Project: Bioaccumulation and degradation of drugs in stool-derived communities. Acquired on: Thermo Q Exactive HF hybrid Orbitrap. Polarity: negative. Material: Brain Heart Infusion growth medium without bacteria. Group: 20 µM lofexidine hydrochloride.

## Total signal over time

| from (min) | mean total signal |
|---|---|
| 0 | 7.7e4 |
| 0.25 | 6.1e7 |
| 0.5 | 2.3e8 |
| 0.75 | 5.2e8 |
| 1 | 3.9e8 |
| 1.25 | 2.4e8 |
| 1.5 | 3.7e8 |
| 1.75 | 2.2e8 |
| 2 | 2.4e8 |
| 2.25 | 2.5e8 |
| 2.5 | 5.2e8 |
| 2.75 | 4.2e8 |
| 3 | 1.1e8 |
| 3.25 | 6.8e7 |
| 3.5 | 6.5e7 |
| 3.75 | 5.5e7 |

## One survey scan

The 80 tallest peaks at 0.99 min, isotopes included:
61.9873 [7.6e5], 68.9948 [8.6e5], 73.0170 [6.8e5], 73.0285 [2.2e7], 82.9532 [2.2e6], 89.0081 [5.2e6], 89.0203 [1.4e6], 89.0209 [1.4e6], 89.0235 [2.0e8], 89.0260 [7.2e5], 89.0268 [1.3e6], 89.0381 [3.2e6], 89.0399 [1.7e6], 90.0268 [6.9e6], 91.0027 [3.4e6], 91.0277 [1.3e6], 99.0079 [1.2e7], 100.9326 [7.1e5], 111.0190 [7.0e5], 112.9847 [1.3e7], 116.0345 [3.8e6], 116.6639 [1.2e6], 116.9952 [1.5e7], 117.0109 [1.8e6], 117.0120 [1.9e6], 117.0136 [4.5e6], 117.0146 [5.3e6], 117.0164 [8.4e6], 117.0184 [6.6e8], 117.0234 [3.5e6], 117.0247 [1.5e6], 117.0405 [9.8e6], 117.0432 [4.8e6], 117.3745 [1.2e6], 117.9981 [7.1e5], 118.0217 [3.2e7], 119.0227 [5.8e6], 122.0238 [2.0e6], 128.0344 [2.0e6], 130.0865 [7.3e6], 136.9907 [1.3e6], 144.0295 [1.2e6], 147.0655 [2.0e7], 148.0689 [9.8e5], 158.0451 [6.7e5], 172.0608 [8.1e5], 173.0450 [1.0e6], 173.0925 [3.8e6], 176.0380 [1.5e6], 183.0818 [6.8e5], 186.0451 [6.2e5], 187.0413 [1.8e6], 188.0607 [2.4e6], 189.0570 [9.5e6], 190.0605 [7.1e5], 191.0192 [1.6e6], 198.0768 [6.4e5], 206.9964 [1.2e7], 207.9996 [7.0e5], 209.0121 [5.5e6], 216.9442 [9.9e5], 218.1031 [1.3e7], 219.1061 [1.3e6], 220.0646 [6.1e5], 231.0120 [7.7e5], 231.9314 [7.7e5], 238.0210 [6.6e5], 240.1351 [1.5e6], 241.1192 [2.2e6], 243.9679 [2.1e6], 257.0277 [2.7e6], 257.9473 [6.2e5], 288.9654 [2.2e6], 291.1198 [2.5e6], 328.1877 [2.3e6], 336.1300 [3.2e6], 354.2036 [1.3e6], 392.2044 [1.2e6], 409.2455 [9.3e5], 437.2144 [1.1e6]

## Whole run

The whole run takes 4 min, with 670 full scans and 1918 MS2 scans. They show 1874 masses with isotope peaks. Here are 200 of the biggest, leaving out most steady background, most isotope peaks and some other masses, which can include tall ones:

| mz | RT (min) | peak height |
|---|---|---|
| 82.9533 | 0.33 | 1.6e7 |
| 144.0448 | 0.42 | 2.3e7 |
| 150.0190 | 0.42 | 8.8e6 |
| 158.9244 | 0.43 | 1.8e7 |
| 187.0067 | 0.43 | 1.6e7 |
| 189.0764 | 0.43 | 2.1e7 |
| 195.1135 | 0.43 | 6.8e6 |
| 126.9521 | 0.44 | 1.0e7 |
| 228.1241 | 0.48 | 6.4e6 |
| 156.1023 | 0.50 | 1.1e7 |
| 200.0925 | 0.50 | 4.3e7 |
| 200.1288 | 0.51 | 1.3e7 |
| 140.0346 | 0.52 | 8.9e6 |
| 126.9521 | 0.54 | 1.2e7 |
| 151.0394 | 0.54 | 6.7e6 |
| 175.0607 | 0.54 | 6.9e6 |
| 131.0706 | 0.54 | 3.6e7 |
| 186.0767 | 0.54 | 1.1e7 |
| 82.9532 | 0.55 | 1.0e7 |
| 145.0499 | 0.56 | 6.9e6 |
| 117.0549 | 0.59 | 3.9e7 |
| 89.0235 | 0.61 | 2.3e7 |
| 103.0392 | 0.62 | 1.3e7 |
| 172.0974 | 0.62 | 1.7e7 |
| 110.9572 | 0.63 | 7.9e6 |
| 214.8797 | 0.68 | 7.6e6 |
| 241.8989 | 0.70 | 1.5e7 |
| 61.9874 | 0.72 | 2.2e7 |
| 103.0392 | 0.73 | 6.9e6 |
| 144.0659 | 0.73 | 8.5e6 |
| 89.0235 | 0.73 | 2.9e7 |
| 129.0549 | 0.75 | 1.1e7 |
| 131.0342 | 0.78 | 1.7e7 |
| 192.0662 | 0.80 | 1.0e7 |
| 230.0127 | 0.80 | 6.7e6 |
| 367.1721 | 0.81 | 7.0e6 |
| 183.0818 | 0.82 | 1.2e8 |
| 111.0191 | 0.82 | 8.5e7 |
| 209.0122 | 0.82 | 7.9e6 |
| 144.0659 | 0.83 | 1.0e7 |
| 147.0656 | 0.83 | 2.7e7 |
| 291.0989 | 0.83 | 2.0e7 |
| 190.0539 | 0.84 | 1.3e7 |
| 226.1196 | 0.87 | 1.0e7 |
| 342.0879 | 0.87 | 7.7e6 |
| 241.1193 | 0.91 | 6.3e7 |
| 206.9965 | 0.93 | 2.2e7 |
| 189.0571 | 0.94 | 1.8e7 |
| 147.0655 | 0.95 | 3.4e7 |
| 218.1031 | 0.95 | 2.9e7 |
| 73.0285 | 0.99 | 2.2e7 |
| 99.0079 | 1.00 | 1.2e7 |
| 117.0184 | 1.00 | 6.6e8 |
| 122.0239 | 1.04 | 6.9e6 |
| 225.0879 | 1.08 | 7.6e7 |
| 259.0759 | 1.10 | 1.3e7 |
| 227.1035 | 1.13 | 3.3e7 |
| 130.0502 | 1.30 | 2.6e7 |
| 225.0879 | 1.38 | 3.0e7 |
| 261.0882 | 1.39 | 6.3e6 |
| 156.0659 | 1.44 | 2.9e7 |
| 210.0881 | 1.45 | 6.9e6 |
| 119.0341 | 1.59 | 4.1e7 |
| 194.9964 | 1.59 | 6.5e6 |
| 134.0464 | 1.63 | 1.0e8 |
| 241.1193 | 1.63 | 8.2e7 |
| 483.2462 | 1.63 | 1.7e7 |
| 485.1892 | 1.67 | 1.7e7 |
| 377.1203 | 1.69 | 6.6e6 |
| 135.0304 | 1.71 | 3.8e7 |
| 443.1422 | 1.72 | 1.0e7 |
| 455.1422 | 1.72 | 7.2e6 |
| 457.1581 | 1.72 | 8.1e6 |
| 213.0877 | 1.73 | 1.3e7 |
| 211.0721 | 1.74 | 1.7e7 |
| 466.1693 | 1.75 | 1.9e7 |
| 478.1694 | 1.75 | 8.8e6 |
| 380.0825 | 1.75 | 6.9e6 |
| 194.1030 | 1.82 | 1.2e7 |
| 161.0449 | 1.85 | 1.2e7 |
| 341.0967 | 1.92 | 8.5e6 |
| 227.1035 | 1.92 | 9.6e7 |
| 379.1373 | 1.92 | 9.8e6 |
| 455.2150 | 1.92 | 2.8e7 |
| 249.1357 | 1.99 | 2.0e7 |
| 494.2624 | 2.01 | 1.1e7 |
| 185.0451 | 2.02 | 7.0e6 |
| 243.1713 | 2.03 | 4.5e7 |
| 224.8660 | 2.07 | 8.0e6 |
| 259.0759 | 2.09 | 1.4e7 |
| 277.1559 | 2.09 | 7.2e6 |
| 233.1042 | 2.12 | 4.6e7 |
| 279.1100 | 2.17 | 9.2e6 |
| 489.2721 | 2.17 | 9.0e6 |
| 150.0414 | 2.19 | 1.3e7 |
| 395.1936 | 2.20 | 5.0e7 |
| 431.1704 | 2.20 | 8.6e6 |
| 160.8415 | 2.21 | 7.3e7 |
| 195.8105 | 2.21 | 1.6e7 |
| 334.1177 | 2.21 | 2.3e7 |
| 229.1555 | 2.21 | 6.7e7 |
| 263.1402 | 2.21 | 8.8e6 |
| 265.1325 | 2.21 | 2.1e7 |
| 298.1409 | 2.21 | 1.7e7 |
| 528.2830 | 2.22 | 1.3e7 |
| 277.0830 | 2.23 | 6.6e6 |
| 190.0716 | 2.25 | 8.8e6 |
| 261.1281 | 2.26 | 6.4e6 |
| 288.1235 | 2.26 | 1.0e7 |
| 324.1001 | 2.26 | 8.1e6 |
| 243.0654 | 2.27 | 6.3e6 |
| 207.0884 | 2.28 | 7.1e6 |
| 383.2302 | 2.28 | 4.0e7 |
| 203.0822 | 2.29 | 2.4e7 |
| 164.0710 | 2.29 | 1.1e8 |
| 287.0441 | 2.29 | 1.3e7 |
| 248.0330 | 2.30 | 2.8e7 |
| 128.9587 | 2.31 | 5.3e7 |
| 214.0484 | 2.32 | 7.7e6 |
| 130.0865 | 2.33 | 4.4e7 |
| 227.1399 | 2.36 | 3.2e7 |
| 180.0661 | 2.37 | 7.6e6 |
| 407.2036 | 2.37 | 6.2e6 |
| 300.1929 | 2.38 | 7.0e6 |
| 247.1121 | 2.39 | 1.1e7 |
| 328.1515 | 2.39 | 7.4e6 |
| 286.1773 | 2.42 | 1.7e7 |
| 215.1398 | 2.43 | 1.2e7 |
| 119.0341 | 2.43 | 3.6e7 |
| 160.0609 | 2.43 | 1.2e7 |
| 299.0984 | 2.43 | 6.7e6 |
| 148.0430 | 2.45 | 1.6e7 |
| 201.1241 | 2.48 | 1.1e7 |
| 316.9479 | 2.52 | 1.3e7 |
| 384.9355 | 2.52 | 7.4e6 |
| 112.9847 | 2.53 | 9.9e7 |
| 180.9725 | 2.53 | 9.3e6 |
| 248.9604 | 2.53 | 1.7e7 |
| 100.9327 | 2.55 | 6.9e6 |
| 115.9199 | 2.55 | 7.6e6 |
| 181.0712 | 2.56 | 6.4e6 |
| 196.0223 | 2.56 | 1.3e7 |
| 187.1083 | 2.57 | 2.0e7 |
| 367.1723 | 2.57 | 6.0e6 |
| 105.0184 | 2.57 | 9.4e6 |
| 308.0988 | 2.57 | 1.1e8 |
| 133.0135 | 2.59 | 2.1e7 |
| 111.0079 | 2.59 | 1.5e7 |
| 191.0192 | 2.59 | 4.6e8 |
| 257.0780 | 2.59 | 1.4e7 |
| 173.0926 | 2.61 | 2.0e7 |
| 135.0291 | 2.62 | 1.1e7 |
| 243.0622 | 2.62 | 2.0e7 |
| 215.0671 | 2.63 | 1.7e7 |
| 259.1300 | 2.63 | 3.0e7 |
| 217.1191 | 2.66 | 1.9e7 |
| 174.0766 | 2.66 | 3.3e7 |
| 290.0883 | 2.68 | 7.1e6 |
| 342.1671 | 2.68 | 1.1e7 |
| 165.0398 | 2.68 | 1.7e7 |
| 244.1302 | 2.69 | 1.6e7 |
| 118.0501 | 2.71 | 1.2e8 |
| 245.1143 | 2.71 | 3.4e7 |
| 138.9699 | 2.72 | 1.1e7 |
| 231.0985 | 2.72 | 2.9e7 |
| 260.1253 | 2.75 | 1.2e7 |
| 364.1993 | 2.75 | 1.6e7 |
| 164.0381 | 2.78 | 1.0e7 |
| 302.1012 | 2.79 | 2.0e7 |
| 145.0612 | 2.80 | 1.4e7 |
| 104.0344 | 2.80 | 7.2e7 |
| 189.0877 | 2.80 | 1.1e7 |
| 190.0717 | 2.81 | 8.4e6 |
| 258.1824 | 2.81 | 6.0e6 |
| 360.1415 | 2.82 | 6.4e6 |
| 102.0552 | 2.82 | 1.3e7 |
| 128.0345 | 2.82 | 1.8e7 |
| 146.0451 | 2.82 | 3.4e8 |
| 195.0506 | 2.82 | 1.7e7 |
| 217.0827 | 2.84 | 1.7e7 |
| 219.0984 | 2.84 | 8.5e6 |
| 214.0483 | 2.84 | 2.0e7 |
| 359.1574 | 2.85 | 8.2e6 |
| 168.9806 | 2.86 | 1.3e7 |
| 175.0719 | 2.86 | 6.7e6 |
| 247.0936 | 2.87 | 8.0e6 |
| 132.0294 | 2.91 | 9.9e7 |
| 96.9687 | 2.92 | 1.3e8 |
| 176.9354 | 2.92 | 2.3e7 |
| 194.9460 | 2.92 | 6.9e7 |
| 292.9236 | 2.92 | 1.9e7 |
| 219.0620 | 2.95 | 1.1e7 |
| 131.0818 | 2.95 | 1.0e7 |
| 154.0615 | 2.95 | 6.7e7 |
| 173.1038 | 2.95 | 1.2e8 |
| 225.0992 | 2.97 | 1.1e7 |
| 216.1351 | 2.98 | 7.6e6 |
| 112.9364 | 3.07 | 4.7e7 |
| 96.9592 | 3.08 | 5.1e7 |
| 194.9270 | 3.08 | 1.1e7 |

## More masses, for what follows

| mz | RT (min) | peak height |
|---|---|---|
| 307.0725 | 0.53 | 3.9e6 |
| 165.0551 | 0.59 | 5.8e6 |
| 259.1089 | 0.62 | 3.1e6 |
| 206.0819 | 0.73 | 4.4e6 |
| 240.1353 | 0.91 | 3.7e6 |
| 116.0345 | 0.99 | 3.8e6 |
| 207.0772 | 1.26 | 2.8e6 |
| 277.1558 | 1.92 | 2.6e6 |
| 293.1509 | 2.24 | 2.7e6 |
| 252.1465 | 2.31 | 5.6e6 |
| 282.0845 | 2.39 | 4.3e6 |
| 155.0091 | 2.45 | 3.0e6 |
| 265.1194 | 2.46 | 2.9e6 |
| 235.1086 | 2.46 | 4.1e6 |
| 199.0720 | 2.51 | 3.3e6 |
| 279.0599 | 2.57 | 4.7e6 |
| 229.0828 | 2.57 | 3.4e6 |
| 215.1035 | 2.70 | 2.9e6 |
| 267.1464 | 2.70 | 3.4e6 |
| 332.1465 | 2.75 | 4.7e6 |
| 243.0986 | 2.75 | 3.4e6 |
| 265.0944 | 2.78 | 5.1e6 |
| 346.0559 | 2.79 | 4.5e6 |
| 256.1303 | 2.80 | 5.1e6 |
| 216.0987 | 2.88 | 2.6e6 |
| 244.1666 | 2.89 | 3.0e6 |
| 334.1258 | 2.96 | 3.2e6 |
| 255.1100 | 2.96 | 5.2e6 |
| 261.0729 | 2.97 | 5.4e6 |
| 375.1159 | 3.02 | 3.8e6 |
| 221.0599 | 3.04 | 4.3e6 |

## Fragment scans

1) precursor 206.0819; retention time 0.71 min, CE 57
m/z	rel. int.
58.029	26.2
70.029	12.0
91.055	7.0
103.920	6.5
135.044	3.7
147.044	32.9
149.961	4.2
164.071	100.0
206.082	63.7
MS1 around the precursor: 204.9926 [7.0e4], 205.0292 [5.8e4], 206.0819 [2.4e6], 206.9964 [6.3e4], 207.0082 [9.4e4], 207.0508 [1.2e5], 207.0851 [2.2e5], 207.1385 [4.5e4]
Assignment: [M-H]- of N-acetylphenylalanine (C11H13NO3); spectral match. CC(=O)NC(Cc1ccccc1)C(=O)O.
Assigned peaks: m/z 206.082 C11H12NO3- precursor; m/z 164.071 C9H10NO2- (loss of C2H2O); m/z 147.044 C9H7O2- (loss of C2H5NO); m/z 91.055 C7H7- (loss of C4H5NO3); m/z 70.029 C3H4NO- (loss of C8H8O2); m/z 58.029 C2H4NO- (loss of C9H8O2)

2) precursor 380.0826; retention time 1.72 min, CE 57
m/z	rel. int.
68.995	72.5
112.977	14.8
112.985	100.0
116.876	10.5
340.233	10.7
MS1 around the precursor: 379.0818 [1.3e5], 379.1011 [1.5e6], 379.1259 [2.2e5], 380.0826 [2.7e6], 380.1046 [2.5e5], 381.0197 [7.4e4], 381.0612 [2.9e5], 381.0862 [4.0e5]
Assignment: [M+CF3COO]- of C10H13N5O4, probably Adenosine, Nc1ncnc2c1ncn2C1OC(CO)C(O)C1O. This ion alone may not settle the call. Estimated probability 0.73.
Assigned peaks: m/z 112.985 C2F3O2-; m/z 68.995 CF3-

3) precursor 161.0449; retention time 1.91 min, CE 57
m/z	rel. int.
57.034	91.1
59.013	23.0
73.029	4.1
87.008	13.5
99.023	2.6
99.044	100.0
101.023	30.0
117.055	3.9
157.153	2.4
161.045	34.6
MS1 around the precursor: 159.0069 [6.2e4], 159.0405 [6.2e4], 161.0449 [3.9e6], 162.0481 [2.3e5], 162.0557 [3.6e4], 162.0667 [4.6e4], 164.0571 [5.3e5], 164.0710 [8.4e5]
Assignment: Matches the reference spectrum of Meglutol. Formula C6H10O5, ion [M-H]-, structure CC(O)(CC(=O)O)CC(=O)O.
Assigned peaks: m/z 161.045 C6H9O5- precursor; m/z 117.055 C5H9O3- (loss of CO2); m/z 101.023 C4H5O3- (loss of C2H4O2); m/z 99.044 C5H7O2- (loss of CH2O3); m/z 73.029 C3H5O2- (loss of C3H4O3); m/z 59.013 C2H3O2- acetate or sugar cross-ring ion; m/z 57.034 C3H5O- (loss of C3H4O4)

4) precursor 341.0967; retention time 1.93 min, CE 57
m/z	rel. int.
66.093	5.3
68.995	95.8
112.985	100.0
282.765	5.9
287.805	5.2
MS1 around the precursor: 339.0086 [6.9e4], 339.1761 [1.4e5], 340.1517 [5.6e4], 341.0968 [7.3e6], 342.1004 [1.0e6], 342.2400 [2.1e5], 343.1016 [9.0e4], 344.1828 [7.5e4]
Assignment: Tentatively Pyroglutamylvaline, CC(C)C(NC(=O)C1CCC(=O)N1)C(=O)O or a related isomer (C10H16N2O4, [M+CF3COO]-). Estimated probability 0.57. Class: Carboxylic acids and derivatives. This ion alone may not settle the call.
Assigned peaks: m/z 112.985 C2F3O2-; m/z 68.995 CF3-

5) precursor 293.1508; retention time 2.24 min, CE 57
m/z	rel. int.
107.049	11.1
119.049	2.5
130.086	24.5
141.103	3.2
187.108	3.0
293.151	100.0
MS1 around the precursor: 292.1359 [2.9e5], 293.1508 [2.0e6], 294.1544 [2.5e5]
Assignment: Tentatively H-Tyr-Leu-OH, CC(C)CC(NC(=O)C(N)Cc1ccc(O)cc1)C(=O)O or a related isomer (C15H22N2O4, [M-H]-). Estimated probability 0.54.
Assigned peaks: m/z 293.151 C15H21N2O4- precursor; m/z 187.108 C8H15N2O3- (loss of C7H6O); m/z 141.103 C7H13N2O- (loss of C8H8O3); m/z 130.086 C6H12NO2- (loss of C9H9NO2); m/z 119.049 C8H7O- (loss of C7H14N2O3); m/z 107.049 C7H7O- (loss of C8H14N2O3)

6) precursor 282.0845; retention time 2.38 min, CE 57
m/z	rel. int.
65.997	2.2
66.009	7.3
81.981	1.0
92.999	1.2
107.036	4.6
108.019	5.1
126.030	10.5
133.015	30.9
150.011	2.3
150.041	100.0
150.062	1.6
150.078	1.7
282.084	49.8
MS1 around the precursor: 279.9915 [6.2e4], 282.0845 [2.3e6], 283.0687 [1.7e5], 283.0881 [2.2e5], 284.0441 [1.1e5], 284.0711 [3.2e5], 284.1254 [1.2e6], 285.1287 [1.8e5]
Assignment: [M-H]-, C10H13N5O5, OC1C(CO)OC(n2cnc3c(=O)nc(N)[nH]c32)C1O, Guanosine [level 2].
Assigned peaks: m/z 282.084 C10H12N5O5- precursor; m/z 150.041 C5H4N5O- (loss of C5H8O4); m/z 126.030 C4H4N3O2- (loss of C6H8N2O3); m/z 108.019 C4H2N3O- (loss of C6H10N2O4)

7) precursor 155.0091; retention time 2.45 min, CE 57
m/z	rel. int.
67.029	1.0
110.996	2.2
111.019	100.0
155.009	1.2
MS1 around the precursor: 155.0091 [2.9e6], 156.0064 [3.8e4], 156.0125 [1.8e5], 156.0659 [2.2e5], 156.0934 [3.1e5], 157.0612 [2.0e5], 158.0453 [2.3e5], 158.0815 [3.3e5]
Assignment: [M-H]- of C5H4N2O4, probably Orotic acid, O=C(O)c1cc(O)nc(O)n1. Estimated probability 0.73.
Ranked candidates for C5H4N2O4 [M-H]-: Orotic acid, O=C(O)c1cc(O)nc(O)n1: 0.73; not listed: 0.27
Assigned peaks: m/z 155.009 C5H3N2O4- precursor; m/z 111.019 C4H3N2O2- (loss of CO2)

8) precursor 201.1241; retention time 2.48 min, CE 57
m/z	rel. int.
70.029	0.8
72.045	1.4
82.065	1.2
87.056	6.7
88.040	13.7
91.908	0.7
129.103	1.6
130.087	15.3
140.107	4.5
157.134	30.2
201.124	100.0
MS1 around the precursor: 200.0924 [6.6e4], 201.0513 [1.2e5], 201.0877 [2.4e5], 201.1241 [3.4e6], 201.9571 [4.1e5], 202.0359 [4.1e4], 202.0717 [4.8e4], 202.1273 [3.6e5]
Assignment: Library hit: Ala-Leu; C9H18N2O3; [M-H]-; CC(C)CC(NC(=O)C(C)N)C(=O)O. Ambiguous: Ala-Ile (CCC(C)C(NC(=O)C(C)N)C(=O)O) fits too.
Assigned peaks: m/z 201.124 C9H17N2O3- precursor; m/z 157.134 C8H17N2O- (loss of CO2); m/z 140.107 C8H14NO- (loss of CH3NO2); m/z 130.087 C6H12NO2- (loss of C3H5NO); m/z 87.056 C3H7N2O- (loss of C6H10O2); m/z 70.029 C3H4NO- (loss of C6H13NO2)

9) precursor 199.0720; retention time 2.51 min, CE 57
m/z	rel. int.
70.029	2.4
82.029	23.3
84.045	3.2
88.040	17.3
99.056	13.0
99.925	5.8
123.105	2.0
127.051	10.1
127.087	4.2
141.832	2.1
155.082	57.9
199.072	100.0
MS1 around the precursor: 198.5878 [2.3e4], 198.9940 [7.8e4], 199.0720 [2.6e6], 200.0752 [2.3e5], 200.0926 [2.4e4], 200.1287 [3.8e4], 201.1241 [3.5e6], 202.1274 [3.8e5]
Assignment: [M-H]- of C8H12N2O4; probably 2-[[(2S)-5-oxopyrrolidine-2-carbonyl]amino]propanoic acid, CC(NC(=O)C1CCC(=O)N1)C(=O)O or a near isomer. Estimated probability 0.73.
Assigned peaks: m/z 199.072 C8H11N2O4- precursor; m/z 155.082 C7H11N2O2- (loss of CO2); m/z 127.087 C6H11N2O- (loss of C2O3); m/z 127.051 C5H7N2O2- (loss of C3H4O2); m/z 99.056 C4H7N2O- (loss of C4H4O3); m/z 88.040 C3H6NO2- (loss of C5H5NO2); m/z 84.045 C4H6NO- (loss of C4H5NO3); m/z 82.029 C4H4NO- (loss of C4H7NO3); m/z 70.029 C3H4NO- (loss of C5H7NO3)

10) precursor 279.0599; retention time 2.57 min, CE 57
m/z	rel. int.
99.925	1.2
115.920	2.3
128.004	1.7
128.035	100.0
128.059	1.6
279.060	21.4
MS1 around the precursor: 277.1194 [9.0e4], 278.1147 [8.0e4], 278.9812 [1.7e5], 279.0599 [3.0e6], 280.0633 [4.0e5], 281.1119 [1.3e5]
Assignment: Tentatively PyroGlu-Glu, O=C(O)CCC(NC(=O)C1CCC(=O)N1)C(=O)O or a related isomer (C10H14N2O6, [M+Na-2H]-). Estimated probability 0.65. Class: Carboxylic acids and derivatives. This ion alone may not settle the call.
Assigned peaks: m/z 279.060 C10H12N2NaO6- precursor; m/z 128.035 C5H6NO3- (loss of C5H6NNaO3)

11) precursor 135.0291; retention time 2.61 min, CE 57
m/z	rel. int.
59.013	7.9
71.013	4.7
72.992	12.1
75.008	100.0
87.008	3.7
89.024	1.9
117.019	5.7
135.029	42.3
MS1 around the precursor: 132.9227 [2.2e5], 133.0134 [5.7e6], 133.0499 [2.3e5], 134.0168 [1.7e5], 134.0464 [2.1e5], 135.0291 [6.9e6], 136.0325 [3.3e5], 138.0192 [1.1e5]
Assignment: C4H8O5, seen as [M-H]-. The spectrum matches Threonic acid, C(O)(CO)C(O)C(=O)O (MSI level 2). Regioisomers cannot be ruled out by MS2.
Assigned peaks: m/z 135.029 C4H7O5- precursor; m/z 117.019 C4H5O4- (loss of H2O); m/z 89.024 C3H5O3- (loss of CH2O2); m/z 87.008 C3H3O3- (loss of CH4O2); m/z 75.008 C2H3O3- (loss of C2H4O2); m/z 72.992 C2HO3- (loss of C2H6O2); m/z 71.013 C3H3O2- (loss of CH2O2 + H2O); m/z 59.013 C2H3O2- acetate or sugar cross-ring ion

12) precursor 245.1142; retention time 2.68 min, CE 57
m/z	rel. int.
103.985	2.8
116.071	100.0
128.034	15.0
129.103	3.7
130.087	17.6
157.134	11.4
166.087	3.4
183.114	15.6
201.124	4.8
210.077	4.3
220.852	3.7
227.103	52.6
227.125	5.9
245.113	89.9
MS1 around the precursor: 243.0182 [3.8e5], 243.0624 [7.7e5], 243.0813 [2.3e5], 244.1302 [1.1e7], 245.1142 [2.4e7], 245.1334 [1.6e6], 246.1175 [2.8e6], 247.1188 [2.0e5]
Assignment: Formula C10H18N2O5, ion [M-H]-. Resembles Val-Glu (CC(C)C(N)C(=O)NC(CCC(=O)O)C(=O)O) but not peak for peak; possibly an isomer.
Assigned peaks: m/z 245.113 C10H17N2O5- precursor; m/z 227.103 C10H15N2O4- (loss of H2O); m/z 201.124 C9H17N2O3- (loss of CO2); m/z 183.114 C9H15N2O2- (loss of CH2O3); m/z 157.134 C8H17N2O- (loss of C2O4); m/z 128.034 C5H6NO3- (loss of C5H11NO2); m/z 116.071 C5H10NO2- (loss of C5H7NO3)

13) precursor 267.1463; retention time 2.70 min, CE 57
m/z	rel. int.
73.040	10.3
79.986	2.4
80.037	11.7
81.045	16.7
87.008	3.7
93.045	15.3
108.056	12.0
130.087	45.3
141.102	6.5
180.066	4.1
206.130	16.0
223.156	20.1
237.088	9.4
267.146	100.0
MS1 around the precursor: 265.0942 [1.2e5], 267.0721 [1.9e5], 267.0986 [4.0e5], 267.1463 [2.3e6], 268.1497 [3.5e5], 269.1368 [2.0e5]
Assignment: Tentatively Histidinyl-Leucine, CC(C)CC(NC(=O)C(N)Cc1c[nH]cn1)C(=O)O or a related isomer (C12H20N4O3, [M-H]-). Estimated probability 0.58. Class: Carboxylic acids and derivatives.
Ranked candidates for C12H20N4O3 [M-H]-: Histidinyl-Leucine, CC(C)CC(NC(=O)C(N)Cc1c[nH]cn1)C(=O)O: 0.26; Histidinyl-Isoleucine, CCC(C)C(NC(=O)C(N)Cc1c[nH]cn1)C(=O)O: 0.16; not listed: 0.58
Assigned peaks: m/z 267.146 C12H19N4O3- precursor; m/z 223.156 C11H19N4O- (loss of CO2); m/z 206.130 C11H16N3O- (loss of CH3NO2); m/z 180.066 C9H10NO3- (loss of C3H9N3); m/z 141.102 C7H13N2O- (loss of C5H6N2O2); m/z 130.087 C6H12NO2- (loss of C6H7N3O); m/z 108.056 C5H6N3- (loss of C7H13NO3); m/z 93.045 C5H5N2- (loss of C7H14N2O3); m/z 87.008 C3H3O3- (loss of C9H16N4); m/z 81.045 C4H5N2- (loss of C8H14N2O3); m/z 73.040 C2H5N2O- (loss of C10H14N2O2)

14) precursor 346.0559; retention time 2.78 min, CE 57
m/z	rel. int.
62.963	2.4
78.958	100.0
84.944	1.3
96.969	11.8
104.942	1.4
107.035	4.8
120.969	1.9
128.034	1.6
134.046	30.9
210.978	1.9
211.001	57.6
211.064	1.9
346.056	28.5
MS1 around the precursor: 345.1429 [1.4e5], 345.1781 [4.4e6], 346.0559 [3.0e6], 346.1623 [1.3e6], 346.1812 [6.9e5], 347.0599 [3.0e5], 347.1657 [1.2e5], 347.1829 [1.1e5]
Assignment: [M-H]-, C10H14N5O7P, O(C1C(CO)OC(n2cnc3c(N)ncnc32)C1O)P(=O)(O)O, 3'-AMP [level 2].
Assigned peaks: m/z 346.056 C10H13N5O7P- precursor; m/z 120.969 C2H2O4P-; m/z 96.969 H2O4P- dihydrogen phosphate; m/z 78.958 O3P- metaphosphate

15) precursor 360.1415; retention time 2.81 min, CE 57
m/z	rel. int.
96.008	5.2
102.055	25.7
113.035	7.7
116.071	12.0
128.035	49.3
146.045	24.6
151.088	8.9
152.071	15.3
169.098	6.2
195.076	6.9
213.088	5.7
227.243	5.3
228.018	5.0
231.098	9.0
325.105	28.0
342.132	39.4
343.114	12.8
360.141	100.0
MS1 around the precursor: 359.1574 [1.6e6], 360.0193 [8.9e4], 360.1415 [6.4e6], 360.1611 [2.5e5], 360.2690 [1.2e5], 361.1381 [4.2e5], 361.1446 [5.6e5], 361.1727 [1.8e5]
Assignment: Tentatively Asp-Val-Glu, CC(C)C(NC(=O)C(N)CC(=O)O)C(=O)NC(CCC(=O)O)C(=O)O or a related isomer (C14H23N3O8, [M-H]-). Estimated probability 0.70.
Assigned peaks: m/z 360.141 C14H22N3O8- precursor; m/z 343.114 C14H19N2O8- (loss of NH3); m/z 342.132 C14H20N3O7- (loss of H2O); m/z 325.105 C14H17N2O7- (loss of H2O + NH3); m/z 231.098 C9H15N2O5- (loss of C5H7NO3); m/z 213.088 C9H13N2O4- (loss of C5H9NO4); m/z 195.076 C9H11N2O3- (loss of C5H11NO5); m/z 169.098 C8H13N2O2- (loss of C6H9NO6); m/z 152.071 C8H10NO2-; m/z 151.088 C8H11N2O-; m/z 146.045 C5H8NO4-; m/z 128.035 C5H6NO3-; m/z 116.071 C5H10NO2-; m/z 113.035 C4H5N2O2-; m/z 102.055 C4H8NO2-; m/z 96.008 C4H2NO2-

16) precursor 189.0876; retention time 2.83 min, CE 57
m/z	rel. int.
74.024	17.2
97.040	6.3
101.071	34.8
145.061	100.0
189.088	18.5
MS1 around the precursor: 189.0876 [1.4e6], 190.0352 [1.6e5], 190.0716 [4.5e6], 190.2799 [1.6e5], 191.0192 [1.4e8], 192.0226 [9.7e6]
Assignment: Tentatively alanyl-threonine, CC(N)C(=O)NC(C(=O)O)C(C)O or a related isomer (C7H14N2O4, [M-H]-). Estimated probability 0.68.
Assigned peaks: m/z 189.088 C7H13N2O4- precursor; m/z 145.061 C5H9N2O3- (loss of C2H4O); m/z 101.071 C4H9N2O- (loss of C3H4O3); m/z 97.040 C4H5N2O- (loss of C3H8O3); m/z 74.024 C2H4NO2- (loss of C5H9NO2)

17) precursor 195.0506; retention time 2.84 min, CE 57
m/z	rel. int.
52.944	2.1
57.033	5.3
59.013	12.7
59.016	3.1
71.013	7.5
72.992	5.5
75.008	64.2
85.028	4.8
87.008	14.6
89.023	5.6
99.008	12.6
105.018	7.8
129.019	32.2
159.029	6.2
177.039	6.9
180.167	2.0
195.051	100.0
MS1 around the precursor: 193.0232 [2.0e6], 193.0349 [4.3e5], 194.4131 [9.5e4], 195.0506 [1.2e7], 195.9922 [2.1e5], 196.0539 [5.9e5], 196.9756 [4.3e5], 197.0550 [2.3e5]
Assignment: Level 3: C6H12O7 | [M-H]- | Gluconic acid or isomer | OC(=O)C(O)C(O)C(O)C(O)CO.
Assigned peaks: m/z 195.051 C6H11O7- precursor; m/z 177.039 C6H9O6- (loss of H2O); m/z 159.029 C6H7O5- (loss of 2 H2O); m/z 129.019 C5H5O4-; m/z 99.008 C4H3O3-; m/z 89.023 C3H5O3- (loss of C3H6O4); m/z 87.008 C3H3O3- (loss of C3H8O4); m/z 85.028 C4H5O2- (loss of C2H6O5); m/z 75.008 C2H3O3- (loss of C4H8O4); m/z 72.992 C2HO3- (loss of C4H10O4); m/z 71.013 C3H3O2- (loss of C3H8O5); m/z 59.013 C2H3O2- (loss of C4H8O5); m/z 57.033 C3H5O- (loss of C3H6O6)

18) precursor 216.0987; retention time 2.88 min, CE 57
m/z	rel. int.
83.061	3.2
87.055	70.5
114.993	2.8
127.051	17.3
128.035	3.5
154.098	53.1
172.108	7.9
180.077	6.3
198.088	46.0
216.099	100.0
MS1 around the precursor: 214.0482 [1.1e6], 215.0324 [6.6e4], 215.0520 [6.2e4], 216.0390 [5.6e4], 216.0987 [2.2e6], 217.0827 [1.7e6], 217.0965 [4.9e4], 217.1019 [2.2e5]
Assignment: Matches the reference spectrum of Alanyl-l-glutamine. Formula C8H15N3O4, ion [M-H]-, structure CC(N)C(=O)NC(CCC(N)=O)C(=O)O.
Assigned peaks: m/z 216.099 C8H14N3O4- precursor; m/z 198.088 C8H12N3O3- (loss of H2O); m/z 180.077 C8H10N3O2- (loss of 2 H2O); m/z 172.108 C7H14N3O2- (loss of CO2); m/z 154.098 C7H12N3O- (loss of CH2O3); m/z 127.051 C5H7N2O2- (loss of C3H7NO2); m/z 87.055 C3H7N2O- (loss of C5H7NO3)

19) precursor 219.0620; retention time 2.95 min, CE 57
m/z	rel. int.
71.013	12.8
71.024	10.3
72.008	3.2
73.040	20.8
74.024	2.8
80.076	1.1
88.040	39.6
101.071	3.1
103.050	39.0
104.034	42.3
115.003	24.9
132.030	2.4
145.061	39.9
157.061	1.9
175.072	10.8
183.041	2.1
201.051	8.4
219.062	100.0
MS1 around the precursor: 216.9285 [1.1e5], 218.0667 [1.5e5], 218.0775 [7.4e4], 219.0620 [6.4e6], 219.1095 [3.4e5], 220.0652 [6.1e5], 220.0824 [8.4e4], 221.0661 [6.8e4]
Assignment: Tentatively H-ser-asp-oh, NC(CO)C(=O)NC(CC(=O)O)C(=O)O or a related isomer (C7H12N2O6, [M-H]-). Estimated probability 0.63.
Assigned peaks: m/z 219.062 C7H11N2O6- precursor; m/z 201.051 C7H9N2O5- (loss of H2O); m/z 183.041 C7H7N2O4- (loss of 2 H2O); m/z 175.072 C6H11N2O4- (loss of CO2); m/z 157.061 C6H9N2O3- (loss of CH2O3); m/z 145.061 C5H9N2O3- (loss of C2H2O3); m/z 132.030 C4H6NO4- (loss of C3H5NO2); m/z 115.003 C4H3O4- (loss of C3H8N2O2); m/z 104.034 C3H6NO3- (loss of C4H5NO3); m/z 103.050 C3H7N2O2- (loss of C4H4O4); m/z 101.071 C4H9N2O- (loss of C3H2O5); m/z 88.040 C3H6NO2- (loss of C4H5NO4); m/z 74.024 C2H4NO2- (loss of C5H7NO4); m/z 73.040 C2H5N2O- (loss of C5H6O5); m/z 72.008 C2H2NO2- (loss of C5H9NO4); m/z 71.024 C2H3N2O- (loss of C5H8O5); m/z 71.013 C3H3O2- (loss of C4H8N2O4)

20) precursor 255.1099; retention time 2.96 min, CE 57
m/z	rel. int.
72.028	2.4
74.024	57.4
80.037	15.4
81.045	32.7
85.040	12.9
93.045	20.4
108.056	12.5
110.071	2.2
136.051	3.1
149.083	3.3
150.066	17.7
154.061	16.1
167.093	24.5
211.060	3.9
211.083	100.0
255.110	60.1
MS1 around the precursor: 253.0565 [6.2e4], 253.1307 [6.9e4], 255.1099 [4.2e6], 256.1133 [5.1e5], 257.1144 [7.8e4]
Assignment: [M-H]- of C10H16N4O4; probably Histidylthreonine, CC(O)C(NC(=O)C(N)Cc1c[nH]cn1)C(=O)O or a near isomer. Estimated probability 0.71.
Assigned peaks: m/z 255.110 C10H15N4O4- precursor; m/z 211.083 C8H11N4O3- (loss of C2H4O); m/z 167.093 C7H11N4O- (loss of C3H4O3); m/z 154.061 C6H8N3O2- (loss of C4H7NO2); m/z 150.066 C7H8N3O- (loss of C3H7NO3); m/z 108.056 C5H6N3- (loss of C5H9NO4); m/z 93.045 C5H5N2- (loss of C5H10N2O4); m/z 85.040 C3H5N2O- (loss of C7H10N2O3); m/z 81.045 C4H5N2- (loss of C6H10N2O4); m/z 74.024 C2H4NO2- (loss of C8H11N3O2)

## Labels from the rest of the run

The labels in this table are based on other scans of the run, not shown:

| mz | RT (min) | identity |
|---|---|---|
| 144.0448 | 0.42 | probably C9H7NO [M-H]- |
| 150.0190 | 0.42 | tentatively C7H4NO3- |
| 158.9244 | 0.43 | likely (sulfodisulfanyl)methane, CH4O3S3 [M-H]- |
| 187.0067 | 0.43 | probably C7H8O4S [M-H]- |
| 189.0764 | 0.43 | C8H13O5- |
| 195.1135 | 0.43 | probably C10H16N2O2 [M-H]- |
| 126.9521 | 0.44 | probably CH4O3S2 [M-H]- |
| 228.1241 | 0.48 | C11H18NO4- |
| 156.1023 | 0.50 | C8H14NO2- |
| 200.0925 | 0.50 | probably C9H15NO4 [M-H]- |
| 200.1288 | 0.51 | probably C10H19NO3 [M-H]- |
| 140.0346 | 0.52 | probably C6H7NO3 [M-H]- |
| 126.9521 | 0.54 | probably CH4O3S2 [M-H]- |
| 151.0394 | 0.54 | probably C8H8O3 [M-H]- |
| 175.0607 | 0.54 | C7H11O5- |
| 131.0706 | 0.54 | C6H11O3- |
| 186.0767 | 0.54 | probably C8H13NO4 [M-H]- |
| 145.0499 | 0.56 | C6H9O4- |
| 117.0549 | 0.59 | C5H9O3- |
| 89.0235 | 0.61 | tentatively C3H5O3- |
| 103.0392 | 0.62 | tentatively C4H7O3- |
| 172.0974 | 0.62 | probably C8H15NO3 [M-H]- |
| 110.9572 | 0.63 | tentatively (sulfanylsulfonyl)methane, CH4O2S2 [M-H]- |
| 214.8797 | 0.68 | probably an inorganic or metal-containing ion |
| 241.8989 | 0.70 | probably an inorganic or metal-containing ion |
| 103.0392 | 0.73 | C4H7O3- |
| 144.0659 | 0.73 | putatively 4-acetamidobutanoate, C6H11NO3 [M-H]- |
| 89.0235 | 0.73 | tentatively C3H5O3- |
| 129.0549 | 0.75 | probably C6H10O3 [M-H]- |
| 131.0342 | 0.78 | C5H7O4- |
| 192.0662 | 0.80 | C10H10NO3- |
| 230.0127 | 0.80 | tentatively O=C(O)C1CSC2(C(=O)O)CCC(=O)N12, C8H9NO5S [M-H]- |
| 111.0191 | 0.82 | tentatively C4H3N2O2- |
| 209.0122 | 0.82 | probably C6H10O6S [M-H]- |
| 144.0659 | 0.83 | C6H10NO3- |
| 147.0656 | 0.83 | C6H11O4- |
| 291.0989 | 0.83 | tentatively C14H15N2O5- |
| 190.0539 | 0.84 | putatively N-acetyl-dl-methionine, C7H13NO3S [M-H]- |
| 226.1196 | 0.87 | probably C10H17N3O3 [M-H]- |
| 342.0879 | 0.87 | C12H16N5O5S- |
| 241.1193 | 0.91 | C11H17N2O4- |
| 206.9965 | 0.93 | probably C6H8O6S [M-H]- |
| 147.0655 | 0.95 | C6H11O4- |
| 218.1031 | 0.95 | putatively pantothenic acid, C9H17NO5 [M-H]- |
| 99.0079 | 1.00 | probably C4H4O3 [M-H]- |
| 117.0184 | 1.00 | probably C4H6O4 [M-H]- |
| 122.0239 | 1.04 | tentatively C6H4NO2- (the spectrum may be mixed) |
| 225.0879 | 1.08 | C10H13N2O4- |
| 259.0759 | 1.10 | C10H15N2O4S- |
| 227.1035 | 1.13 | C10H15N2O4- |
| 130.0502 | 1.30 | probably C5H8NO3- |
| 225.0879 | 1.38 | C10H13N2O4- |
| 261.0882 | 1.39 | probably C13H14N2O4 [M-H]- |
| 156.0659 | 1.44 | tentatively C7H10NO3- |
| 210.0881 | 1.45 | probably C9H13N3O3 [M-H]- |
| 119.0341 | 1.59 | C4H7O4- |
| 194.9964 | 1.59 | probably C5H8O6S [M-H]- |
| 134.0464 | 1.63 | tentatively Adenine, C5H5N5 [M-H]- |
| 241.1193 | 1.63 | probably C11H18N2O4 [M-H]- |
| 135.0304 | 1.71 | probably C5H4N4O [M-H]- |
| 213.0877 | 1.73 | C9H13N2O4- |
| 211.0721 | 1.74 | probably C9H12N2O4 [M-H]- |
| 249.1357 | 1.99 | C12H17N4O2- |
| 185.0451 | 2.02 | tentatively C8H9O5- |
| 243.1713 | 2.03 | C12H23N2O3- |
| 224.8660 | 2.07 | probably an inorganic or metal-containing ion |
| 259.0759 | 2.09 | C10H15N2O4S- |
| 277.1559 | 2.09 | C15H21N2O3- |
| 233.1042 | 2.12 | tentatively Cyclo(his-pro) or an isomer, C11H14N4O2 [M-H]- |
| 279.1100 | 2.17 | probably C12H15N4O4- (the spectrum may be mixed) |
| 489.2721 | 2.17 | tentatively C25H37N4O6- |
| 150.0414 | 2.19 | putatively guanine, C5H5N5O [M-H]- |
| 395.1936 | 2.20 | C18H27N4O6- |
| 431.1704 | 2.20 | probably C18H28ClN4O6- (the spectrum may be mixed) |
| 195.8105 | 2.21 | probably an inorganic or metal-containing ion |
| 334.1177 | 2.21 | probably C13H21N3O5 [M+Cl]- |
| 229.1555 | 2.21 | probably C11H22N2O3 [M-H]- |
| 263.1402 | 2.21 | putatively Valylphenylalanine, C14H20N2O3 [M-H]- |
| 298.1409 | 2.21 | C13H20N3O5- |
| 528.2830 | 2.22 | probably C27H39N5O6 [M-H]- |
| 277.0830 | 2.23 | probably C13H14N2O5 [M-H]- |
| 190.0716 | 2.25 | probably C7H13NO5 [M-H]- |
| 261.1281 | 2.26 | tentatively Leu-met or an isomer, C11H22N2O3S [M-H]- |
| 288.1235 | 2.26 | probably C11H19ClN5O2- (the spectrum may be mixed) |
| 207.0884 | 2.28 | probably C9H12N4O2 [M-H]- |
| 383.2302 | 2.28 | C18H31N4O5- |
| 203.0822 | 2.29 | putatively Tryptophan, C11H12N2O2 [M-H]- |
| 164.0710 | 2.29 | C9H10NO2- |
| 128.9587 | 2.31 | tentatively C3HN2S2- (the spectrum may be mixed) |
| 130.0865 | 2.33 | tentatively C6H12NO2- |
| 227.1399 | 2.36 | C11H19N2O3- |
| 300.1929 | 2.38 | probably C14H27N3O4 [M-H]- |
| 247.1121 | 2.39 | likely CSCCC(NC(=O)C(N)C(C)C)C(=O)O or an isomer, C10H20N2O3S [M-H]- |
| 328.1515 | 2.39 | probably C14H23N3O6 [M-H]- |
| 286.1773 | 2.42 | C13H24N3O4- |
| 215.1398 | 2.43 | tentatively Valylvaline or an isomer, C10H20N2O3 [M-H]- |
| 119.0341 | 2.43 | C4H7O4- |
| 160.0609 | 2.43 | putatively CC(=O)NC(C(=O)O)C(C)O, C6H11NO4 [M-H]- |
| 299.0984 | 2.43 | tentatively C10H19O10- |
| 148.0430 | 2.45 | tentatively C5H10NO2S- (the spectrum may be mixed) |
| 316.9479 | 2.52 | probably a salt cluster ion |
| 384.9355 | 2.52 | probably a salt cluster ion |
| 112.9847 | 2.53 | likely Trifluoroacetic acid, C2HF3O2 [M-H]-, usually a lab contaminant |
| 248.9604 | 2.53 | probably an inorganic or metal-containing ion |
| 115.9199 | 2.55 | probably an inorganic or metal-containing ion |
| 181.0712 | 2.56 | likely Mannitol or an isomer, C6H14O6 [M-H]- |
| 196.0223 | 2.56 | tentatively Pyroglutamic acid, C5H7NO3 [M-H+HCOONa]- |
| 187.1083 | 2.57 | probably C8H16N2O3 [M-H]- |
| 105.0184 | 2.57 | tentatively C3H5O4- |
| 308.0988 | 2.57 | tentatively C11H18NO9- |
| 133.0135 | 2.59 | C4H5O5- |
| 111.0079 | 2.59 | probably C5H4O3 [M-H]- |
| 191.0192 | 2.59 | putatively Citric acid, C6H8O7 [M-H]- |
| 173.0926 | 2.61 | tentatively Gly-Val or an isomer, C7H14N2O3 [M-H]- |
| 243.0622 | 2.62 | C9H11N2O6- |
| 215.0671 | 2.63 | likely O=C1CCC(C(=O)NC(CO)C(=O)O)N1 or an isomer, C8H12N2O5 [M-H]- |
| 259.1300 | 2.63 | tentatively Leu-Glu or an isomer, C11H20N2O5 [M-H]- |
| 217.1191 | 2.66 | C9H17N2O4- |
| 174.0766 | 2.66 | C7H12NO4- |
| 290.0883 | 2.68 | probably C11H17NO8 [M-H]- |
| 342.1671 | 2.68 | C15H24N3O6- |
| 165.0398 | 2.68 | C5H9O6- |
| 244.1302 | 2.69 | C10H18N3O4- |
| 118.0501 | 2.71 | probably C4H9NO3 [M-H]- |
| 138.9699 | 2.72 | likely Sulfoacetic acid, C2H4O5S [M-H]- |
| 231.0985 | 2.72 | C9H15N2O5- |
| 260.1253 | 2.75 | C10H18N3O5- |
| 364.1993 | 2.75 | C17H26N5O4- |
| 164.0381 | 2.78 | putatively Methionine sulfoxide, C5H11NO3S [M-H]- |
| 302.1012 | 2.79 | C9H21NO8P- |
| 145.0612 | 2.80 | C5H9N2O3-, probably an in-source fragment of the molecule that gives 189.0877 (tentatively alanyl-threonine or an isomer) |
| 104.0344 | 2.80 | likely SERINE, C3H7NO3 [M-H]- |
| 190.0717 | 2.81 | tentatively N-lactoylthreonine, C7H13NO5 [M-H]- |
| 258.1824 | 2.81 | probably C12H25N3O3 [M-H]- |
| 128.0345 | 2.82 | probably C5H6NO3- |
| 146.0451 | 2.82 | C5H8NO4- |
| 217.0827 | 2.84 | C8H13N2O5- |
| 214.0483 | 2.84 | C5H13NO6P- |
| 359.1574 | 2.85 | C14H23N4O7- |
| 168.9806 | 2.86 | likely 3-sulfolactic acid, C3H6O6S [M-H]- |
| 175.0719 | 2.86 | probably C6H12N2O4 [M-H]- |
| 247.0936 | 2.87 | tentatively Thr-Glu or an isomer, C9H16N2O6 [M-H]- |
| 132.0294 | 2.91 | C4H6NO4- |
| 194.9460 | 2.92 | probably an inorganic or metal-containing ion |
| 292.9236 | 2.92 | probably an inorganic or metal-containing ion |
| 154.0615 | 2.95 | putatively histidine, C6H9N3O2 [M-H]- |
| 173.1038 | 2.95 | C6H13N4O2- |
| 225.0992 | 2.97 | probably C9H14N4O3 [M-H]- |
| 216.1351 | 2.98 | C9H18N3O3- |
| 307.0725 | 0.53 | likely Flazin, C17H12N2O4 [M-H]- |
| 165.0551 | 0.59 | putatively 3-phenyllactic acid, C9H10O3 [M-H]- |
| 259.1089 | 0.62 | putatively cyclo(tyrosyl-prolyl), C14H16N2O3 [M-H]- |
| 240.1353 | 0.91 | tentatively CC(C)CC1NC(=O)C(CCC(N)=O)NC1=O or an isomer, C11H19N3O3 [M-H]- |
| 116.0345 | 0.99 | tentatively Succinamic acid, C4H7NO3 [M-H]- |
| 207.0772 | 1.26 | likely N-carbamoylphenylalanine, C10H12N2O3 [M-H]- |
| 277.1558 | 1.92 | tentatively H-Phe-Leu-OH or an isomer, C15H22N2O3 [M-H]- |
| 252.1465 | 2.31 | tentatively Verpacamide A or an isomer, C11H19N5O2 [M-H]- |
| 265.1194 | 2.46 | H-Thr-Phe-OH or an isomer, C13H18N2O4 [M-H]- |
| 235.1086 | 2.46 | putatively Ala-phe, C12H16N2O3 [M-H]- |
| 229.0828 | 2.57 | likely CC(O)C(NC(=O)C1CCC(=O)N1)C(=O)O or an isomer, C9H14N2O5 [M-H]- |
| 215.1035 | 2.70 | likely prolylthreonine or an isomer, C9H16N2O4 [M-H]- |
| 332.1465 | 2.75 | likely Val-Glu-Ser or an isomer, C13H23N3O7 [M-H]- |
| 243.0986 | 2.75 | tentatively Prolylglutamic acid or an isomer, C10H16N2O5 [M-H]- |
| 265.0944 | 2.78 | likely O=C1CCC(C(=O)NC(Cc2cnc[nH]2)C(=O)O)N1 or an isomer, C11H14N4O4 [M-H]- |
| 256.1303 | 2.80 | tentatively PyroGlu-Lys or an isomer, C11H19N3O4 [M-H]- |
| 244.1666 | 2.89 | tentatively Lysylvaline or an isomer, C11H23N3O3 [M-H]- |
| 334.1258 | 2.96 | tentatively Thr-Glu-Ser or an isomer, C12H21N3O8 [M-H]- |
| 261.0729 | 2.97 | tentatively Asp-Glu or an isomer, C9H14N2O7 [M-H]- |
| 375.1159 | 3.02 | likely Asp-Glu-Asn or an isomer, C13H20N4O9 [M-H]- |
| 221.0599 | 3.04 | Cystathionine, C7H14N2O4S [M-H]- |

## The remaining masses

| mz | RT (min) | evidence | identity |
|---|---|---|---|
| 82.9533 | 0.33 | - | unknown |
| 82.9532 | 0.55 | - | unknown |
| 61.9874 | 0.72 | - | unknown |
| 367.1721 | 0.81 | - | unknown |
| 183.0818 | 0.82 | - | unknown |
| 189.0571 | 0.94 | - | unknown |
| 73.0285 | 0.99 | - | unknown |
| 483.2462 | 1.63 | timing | probably [2M-H]- of the molecule that gives 241.1193 (C11H18N2O4) |
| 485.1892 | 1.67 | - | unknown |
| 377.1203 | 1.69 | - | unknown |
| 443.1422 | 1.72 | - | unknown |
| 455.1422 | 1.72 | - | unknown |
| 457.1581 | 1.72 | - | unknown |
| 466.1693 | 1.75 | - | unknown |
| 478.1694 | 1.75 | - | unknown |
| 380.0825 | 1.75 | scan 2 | likely Adenosine, C10H13N5O4 [M+CF3COO]- |
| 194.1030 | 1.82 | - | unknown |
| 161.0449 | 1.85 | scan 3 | putatively Meglutol, C6H10O5 [M-H]- |
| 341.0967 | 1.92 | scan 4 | tentatively Pyroglutamylvaline or an isomer, C10H16N2O4 [M+CF3COO]- |
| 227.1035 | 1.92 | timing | probably [M-H]- of the molecule that gives 341.0967 (tentatively Pyroglutamylvaline or an isomer) |
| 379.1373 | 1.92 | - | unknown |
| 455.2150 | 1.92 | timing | probably [2M-H]- of the molecule that gives 341.0967 (tentatively Pyroglutamylvaline or an isomer) |
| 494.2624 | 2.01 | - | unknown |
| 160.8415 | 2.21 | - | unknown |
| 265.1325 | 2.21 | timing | probably [M+Cl]- of the molecule that gives 229.1555 (C11H22N2O3) |
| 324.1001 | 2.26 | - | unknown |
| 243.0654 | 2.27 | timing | probably [M+Cl]- of the molecule that gives 207.0884 (C9H12N4O2) |
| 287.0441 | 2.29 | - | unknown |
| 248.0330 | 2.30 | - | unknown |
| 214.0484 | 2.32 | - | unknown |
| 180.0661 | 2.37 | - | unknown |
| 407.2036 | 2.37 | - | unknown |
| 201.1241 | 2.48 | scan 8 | putatively Ala-Leu or an isomer, C9H18N2O3 [M-H]- |
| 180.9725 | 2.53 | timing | probably [M-H+HCOONa]- of the molecule that gives 112.9847 (likely Trifluoroacetic acid), usually a lab contaminant |
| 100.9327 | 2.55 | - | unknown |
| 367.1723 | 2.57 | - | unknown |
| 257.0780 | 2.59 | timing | probably [M-H]- of the molecule that gives 279.0599 (tentatively PyroGlu-Glu or an isomer) |
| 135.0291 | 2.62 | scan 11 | putatively Threonic acid, C4H8O5 [M-H]- |
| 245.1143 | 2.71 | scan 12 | tentatively Val-Glu or an isomer, C10H18N2O5 [M-H]- |
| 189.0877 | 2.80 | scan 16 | tentatively alanyl-threonine or an isomer, C7H14N2O4 [M-H]- |
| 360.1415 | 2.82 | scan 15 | tentatively Asp-Val-Glu or an isomer, C14H23N3O8 [M-H]- |
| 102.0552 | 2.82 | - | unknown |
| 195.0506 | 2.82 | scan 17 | tentatively Gluconic acid or an isomer, C6H12O7 [M-H]- |
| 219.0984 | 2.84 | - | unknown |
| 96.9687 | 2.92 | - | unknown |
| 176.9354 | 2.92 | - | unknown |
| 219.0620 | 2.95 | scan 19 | tentatively H-ser-asp-oh or an isomer, C7H12N2O6 [M-H]- |
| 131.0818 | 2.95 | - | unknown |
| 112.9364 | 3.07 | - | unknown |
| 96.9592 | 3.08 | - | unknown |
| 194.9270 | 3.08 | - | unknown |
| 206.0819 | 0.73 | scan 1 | putatively N-acetylphenylalanine, C11H13NO3 [M-H]- |
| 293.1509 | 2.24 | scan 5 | tentatively H-Tyr-Leu-OH or an isomer, C15H22N2O4 [M-H]- |
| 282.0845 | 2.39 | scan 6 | putatively Guanosine, C10H13N5O5 [M-H]- |
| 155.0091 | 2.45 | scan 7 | likely Orotic acid, C5H4N2O4 [M-H]- |
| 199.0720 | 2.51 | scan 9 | likely 2-[[(2S)-5-oxopyrrolidine-2-carbonyl]amino]propanoic acid or an isomer, C8H12N2O4 [M-H]- |
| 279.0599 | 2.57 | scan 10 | tentatively PyroGlu-Glu or an isomer, C10H14N2O6 [M+Na-2H]- |
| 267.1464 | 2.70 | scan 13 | tentatively Histidinyl-Leucine or an isomer, C12H20N4O3 [M-H]- |
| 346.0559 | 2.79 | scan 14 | putatively 3'-AMP, C10H14N5O7P [M-H]- |
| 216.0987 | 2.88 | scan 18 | putatively Alanyl-l-glutamine, C8H15N3O4 [M-H]- |
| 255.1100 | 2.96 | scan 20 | likely Histidylthreonine or an isomer, C10H16N4O4 [M-H]- |

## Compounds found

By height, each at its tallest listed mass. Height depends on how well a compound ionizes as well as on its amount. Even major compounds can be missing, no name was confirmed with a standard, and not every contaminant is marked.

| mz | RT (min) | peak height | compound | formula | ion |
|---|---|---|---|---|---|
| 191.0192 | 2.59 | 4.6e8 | putatively Citric acid | C6H8O7 | [M-H]- |
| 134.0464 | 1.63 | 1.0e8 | tentatively Adenine | C5H5N5 | [M-H]- |
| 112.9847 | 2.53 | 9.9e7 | likely Trifluoroacetic acid, usually a lab contaminant | C2HF3O2 | [M-H]- |
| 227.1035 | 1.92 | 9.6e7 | tentatively Pyroglutamylvaline or an isomer | C10H16N2O4 | probably [M-H]- |
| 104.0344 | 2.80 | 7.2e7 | likely SERINE | C3H7NO3 | [M-H]- |
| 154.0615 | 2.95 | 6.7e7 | putatively histidine | C6H9N3O2 | [M-H]- |
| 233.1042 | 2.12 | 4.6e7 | tentatively Cyclo(his-pro) or an isomer | C11H14N4O2 | [M-H]- |
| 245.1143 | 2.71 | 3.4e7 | tentatively Val-Glu or an isomer | C10H18N2O5 | [M-H]- |
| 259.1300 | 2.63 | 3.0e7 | tentatively Leu-Glu or an isomer | C11H20N2O5 | [M-H]- |
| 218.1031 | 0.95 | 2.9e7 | putatively pantothenic acid | C9H17NO5 | [M-H]- |
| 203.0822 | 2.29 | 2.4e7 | putatively Tryptophan | C11H12N2O2 | [M-H]- |
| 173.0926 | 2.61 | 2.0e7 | tentatively Gly-Val or an isomer | C7H14N2O3 | [M-H]- |
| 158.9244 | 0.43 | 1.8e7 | likely (sulfodisulfanyl)methane | CH4O3S3 | [M-H]- |
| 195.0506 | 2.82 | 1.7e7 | tentatively Gluconic acid or an isomer | C6H12O7 | [M-H]- |
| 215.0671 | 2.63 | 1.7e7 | likely O=C1CCC(C(=O)NC(CO)C(=O)O)N1 or an isomer | C8H12N2O5 | [M-H]- |
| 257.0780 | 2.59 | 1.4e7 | tentatively PyroGlu-Glu or an isomer | C10H14N2O6 | probably [M-H]- |
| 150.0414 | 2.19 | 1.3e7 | putatively guanine | C5H5N5O | [M-H]- |
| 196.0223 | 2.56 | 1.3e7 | tentatively Pyroglutamic acid | C5H7NO3 | [M-H+HCOONa]- |
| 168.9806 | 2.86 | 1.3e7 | likely 3-sulfolactic acid | C3H6O6S | [M-H]- |
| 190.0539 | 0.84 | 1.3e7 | putatively N-acetyl-dl-methionine | C7H13NO3S | [M-H]- |
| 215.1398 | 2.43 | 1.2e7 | tentatively Valylvaline or an isomer | C10H20N2O3 | [M-H]- |
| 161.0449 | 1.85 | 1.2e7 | putatively Meglutol | C6H10O5 | [M-H]- |
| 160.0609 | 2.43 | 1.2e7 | putatively CC(=O)NC(C(=O)O)C(C)O | C6H11NO4 | [M-H]- |
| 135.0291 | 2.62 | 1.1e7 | putatively Threonic acid | C4H8O5 | [M-H]- |
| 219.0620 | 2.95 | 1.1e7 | tentatively H-ser-asp-oh or an isomer | C7H12N2O6 | [M-H]- |
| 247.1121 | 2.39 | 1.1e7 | likely CSCCC(NC(=O)C(N)C(C)C)C(=O)O or an isomer | C10H20N2O3S | [M-H]- |
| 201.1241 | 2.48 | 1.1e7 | putatively Ala-Leu or an isomer | C9H18N2O3 | [M-H]- |
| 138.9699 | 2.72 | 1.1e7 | likely Sulfoacetic acid | C2H4O5S | [M-H]- |
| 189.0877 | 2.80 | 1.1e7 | tentatively alanyl-threonine or an isomer | C7H14N2O4 | [M-H]- |
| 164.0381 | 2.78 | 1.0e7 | putatively Methionine sulfoxide | C5H11NO3S | [M-H]- |
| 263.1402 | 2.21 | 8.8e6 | putatively Valylphenylalanine | C14H20N2O3 | [M-H]- |
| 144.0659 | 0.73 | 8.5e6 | putatively 4-acetamidobutanoate | C6H11NO3 | [M-H]- |
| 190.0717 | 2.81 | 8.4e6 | tentatively N-lactoylthreonine | C7H13NO5 | [M-H]- |
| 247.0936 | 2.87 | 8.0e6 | tentatively Thr-Glu or an isomer | C9H16N2O6 | [M-H]- |
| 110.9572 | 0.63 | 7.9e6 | tentatively (sulfanylsulfonyl)methane | CH4O2S2 | [M-H]- |
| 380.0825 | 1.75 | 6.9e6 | likely Adenosine | C10H13N5O4 | [M+CF3COO]- |
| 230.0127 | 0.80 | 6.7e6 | tentatively O=C(O)C1CSC2(C(=O)O)CCC(=O)N12 | C8H9NO5S | [M-H]- |
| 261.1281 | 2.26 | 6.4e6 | tentatively Leu-met or an isomer | C11H22N2O3S | [M-H]- |
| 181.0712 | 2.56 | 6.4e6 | likely Mannitol or an isomer | C6H14O6 | [M-H]- |
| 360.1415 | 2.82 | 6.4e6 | tentatively Asp-Val-Glu or an isomer | C14H23N3O8 | [M-H]- |
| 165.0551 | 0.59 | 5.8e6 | putatively 3-phenyllactic acid | C9H10O3 | [M-H]- |
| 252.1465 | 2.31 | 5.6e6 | tentatively Verpacamide A or an isomer | C11H19N5O2 | [M-H]- |
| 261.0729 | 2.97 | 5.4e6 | tentatively Asp-Glu or an isomer | C9H14N2O7 | [M-H]- |
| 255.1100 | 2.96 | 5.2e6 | likely Histidylthreonine or an isomer | C10H16N4O4 | [M-H]- |
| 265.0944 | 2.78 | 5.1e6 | likely O=C1CCC(C(=O)NC(Cc2cnc[nH]2)C(=O)O)N1 or an isomer | C11H14N4O4 | [M-H]- |
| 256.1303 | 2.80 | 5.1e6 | tentatively PyroGlu-Lys or an isomer | C11H19N3O4 | [M-H]- |
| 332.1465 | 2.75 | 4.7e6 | likely Val-Glu-Ser or an isomer | C13H23N3O7 | [M-H]- |
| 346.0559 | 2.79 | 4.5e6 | putatively 3'-AMP | C10H14N5O7P | [M-H]- |
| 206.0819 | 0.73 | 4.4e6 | putatively N-acetylphenylalanine | C11H13NO3 | [M-H]- |
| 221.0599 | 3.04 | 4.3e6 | Cystathionine | C7H14N2O4S | [M-H]- |
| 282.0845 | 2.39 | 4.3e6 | putatively Guanosine | C10H13N5O5 | [M-H]- |
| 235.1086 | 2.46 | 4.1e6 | putatively Ala-phe | C12H16N2O3 | [M-H]- |
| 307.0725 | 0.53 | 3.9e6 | likely Flazin | C17H12N2O4 | [M-H]- |
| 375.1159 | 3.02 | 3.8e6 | likely Asp-Glu-Asn or an isomer | C13H20N4O9 | [M-H]- |
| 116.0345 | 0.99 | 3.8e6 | tentatively Succinamic acid | C4H7NO3 | [M-H]- |
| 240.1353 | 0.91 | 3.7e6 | tentatively CC(C)CC1NC(=O)C(CCC(N)=O)NC1=O or an isomer | C11H19N3O3 | [M-H]- |
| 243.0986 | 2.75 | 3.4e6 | tentatively Prolylglutamic acid or an isomer | C10H16N2O5 | [M-H]- |
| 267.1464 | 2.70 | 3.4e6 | tentatively Histidinyl-Leucine or an isomer | C12H20N4O3 | [M-H]- |
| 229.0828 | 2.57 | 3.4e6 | likely CC(O)C(NC(=O)C1CCC(=O)N1)C(=O)O or an isomer | C9H14N2O5 | [M-H]- |
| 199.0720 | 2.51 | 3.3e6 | likely 2-[[(2S)-5-oxopyrrolidine-2-carbonyl]amino]propanoic acid or an isomer | C8H12N2O4 | [M-H]- |
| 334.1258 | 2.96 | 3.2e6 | tentatively Thr-Glu-Ser or an isomer | C12H21N3O8 | [M-H]- |
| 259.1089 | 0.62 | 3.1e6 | putatively cyclo(tyrosyl-prolyl) | C14H16N2O3 | [M-H]- |
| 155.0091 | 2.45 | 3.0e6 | likely Orotic acid | C5H4N2O4 | [M-H]- |
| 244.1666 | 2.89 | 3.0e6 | tentatively Lysylvaline or an isomer | C11H23N3O3 | [M-H]- |
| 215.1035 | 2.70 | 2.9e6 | likely prolylthreonine or an isomer | C9H16N2O4 | [M-H]- |
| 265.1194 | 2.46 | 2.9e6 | H-Thr-Phe-OH or an isomer | C13H18N2O4 | [M-H]- |
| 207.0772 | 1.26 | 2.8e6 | likely N-carbamoylphenylalanine | C10H12N2O3 | [M-H]- |
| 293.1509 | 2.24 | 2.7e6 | tentatively H-Tyr-Leu-OH or an isomer | C15H22N2O4 | [M-H]- |
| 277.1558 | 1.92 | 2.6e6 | tentatively H-Phe-Leu-OH or an isomer | C15H22N2O3 | [M-H]- |
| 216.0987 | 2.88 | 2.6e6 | putatively Alanyl-l-glutamine | C8H15N3O4 | [M-H]- |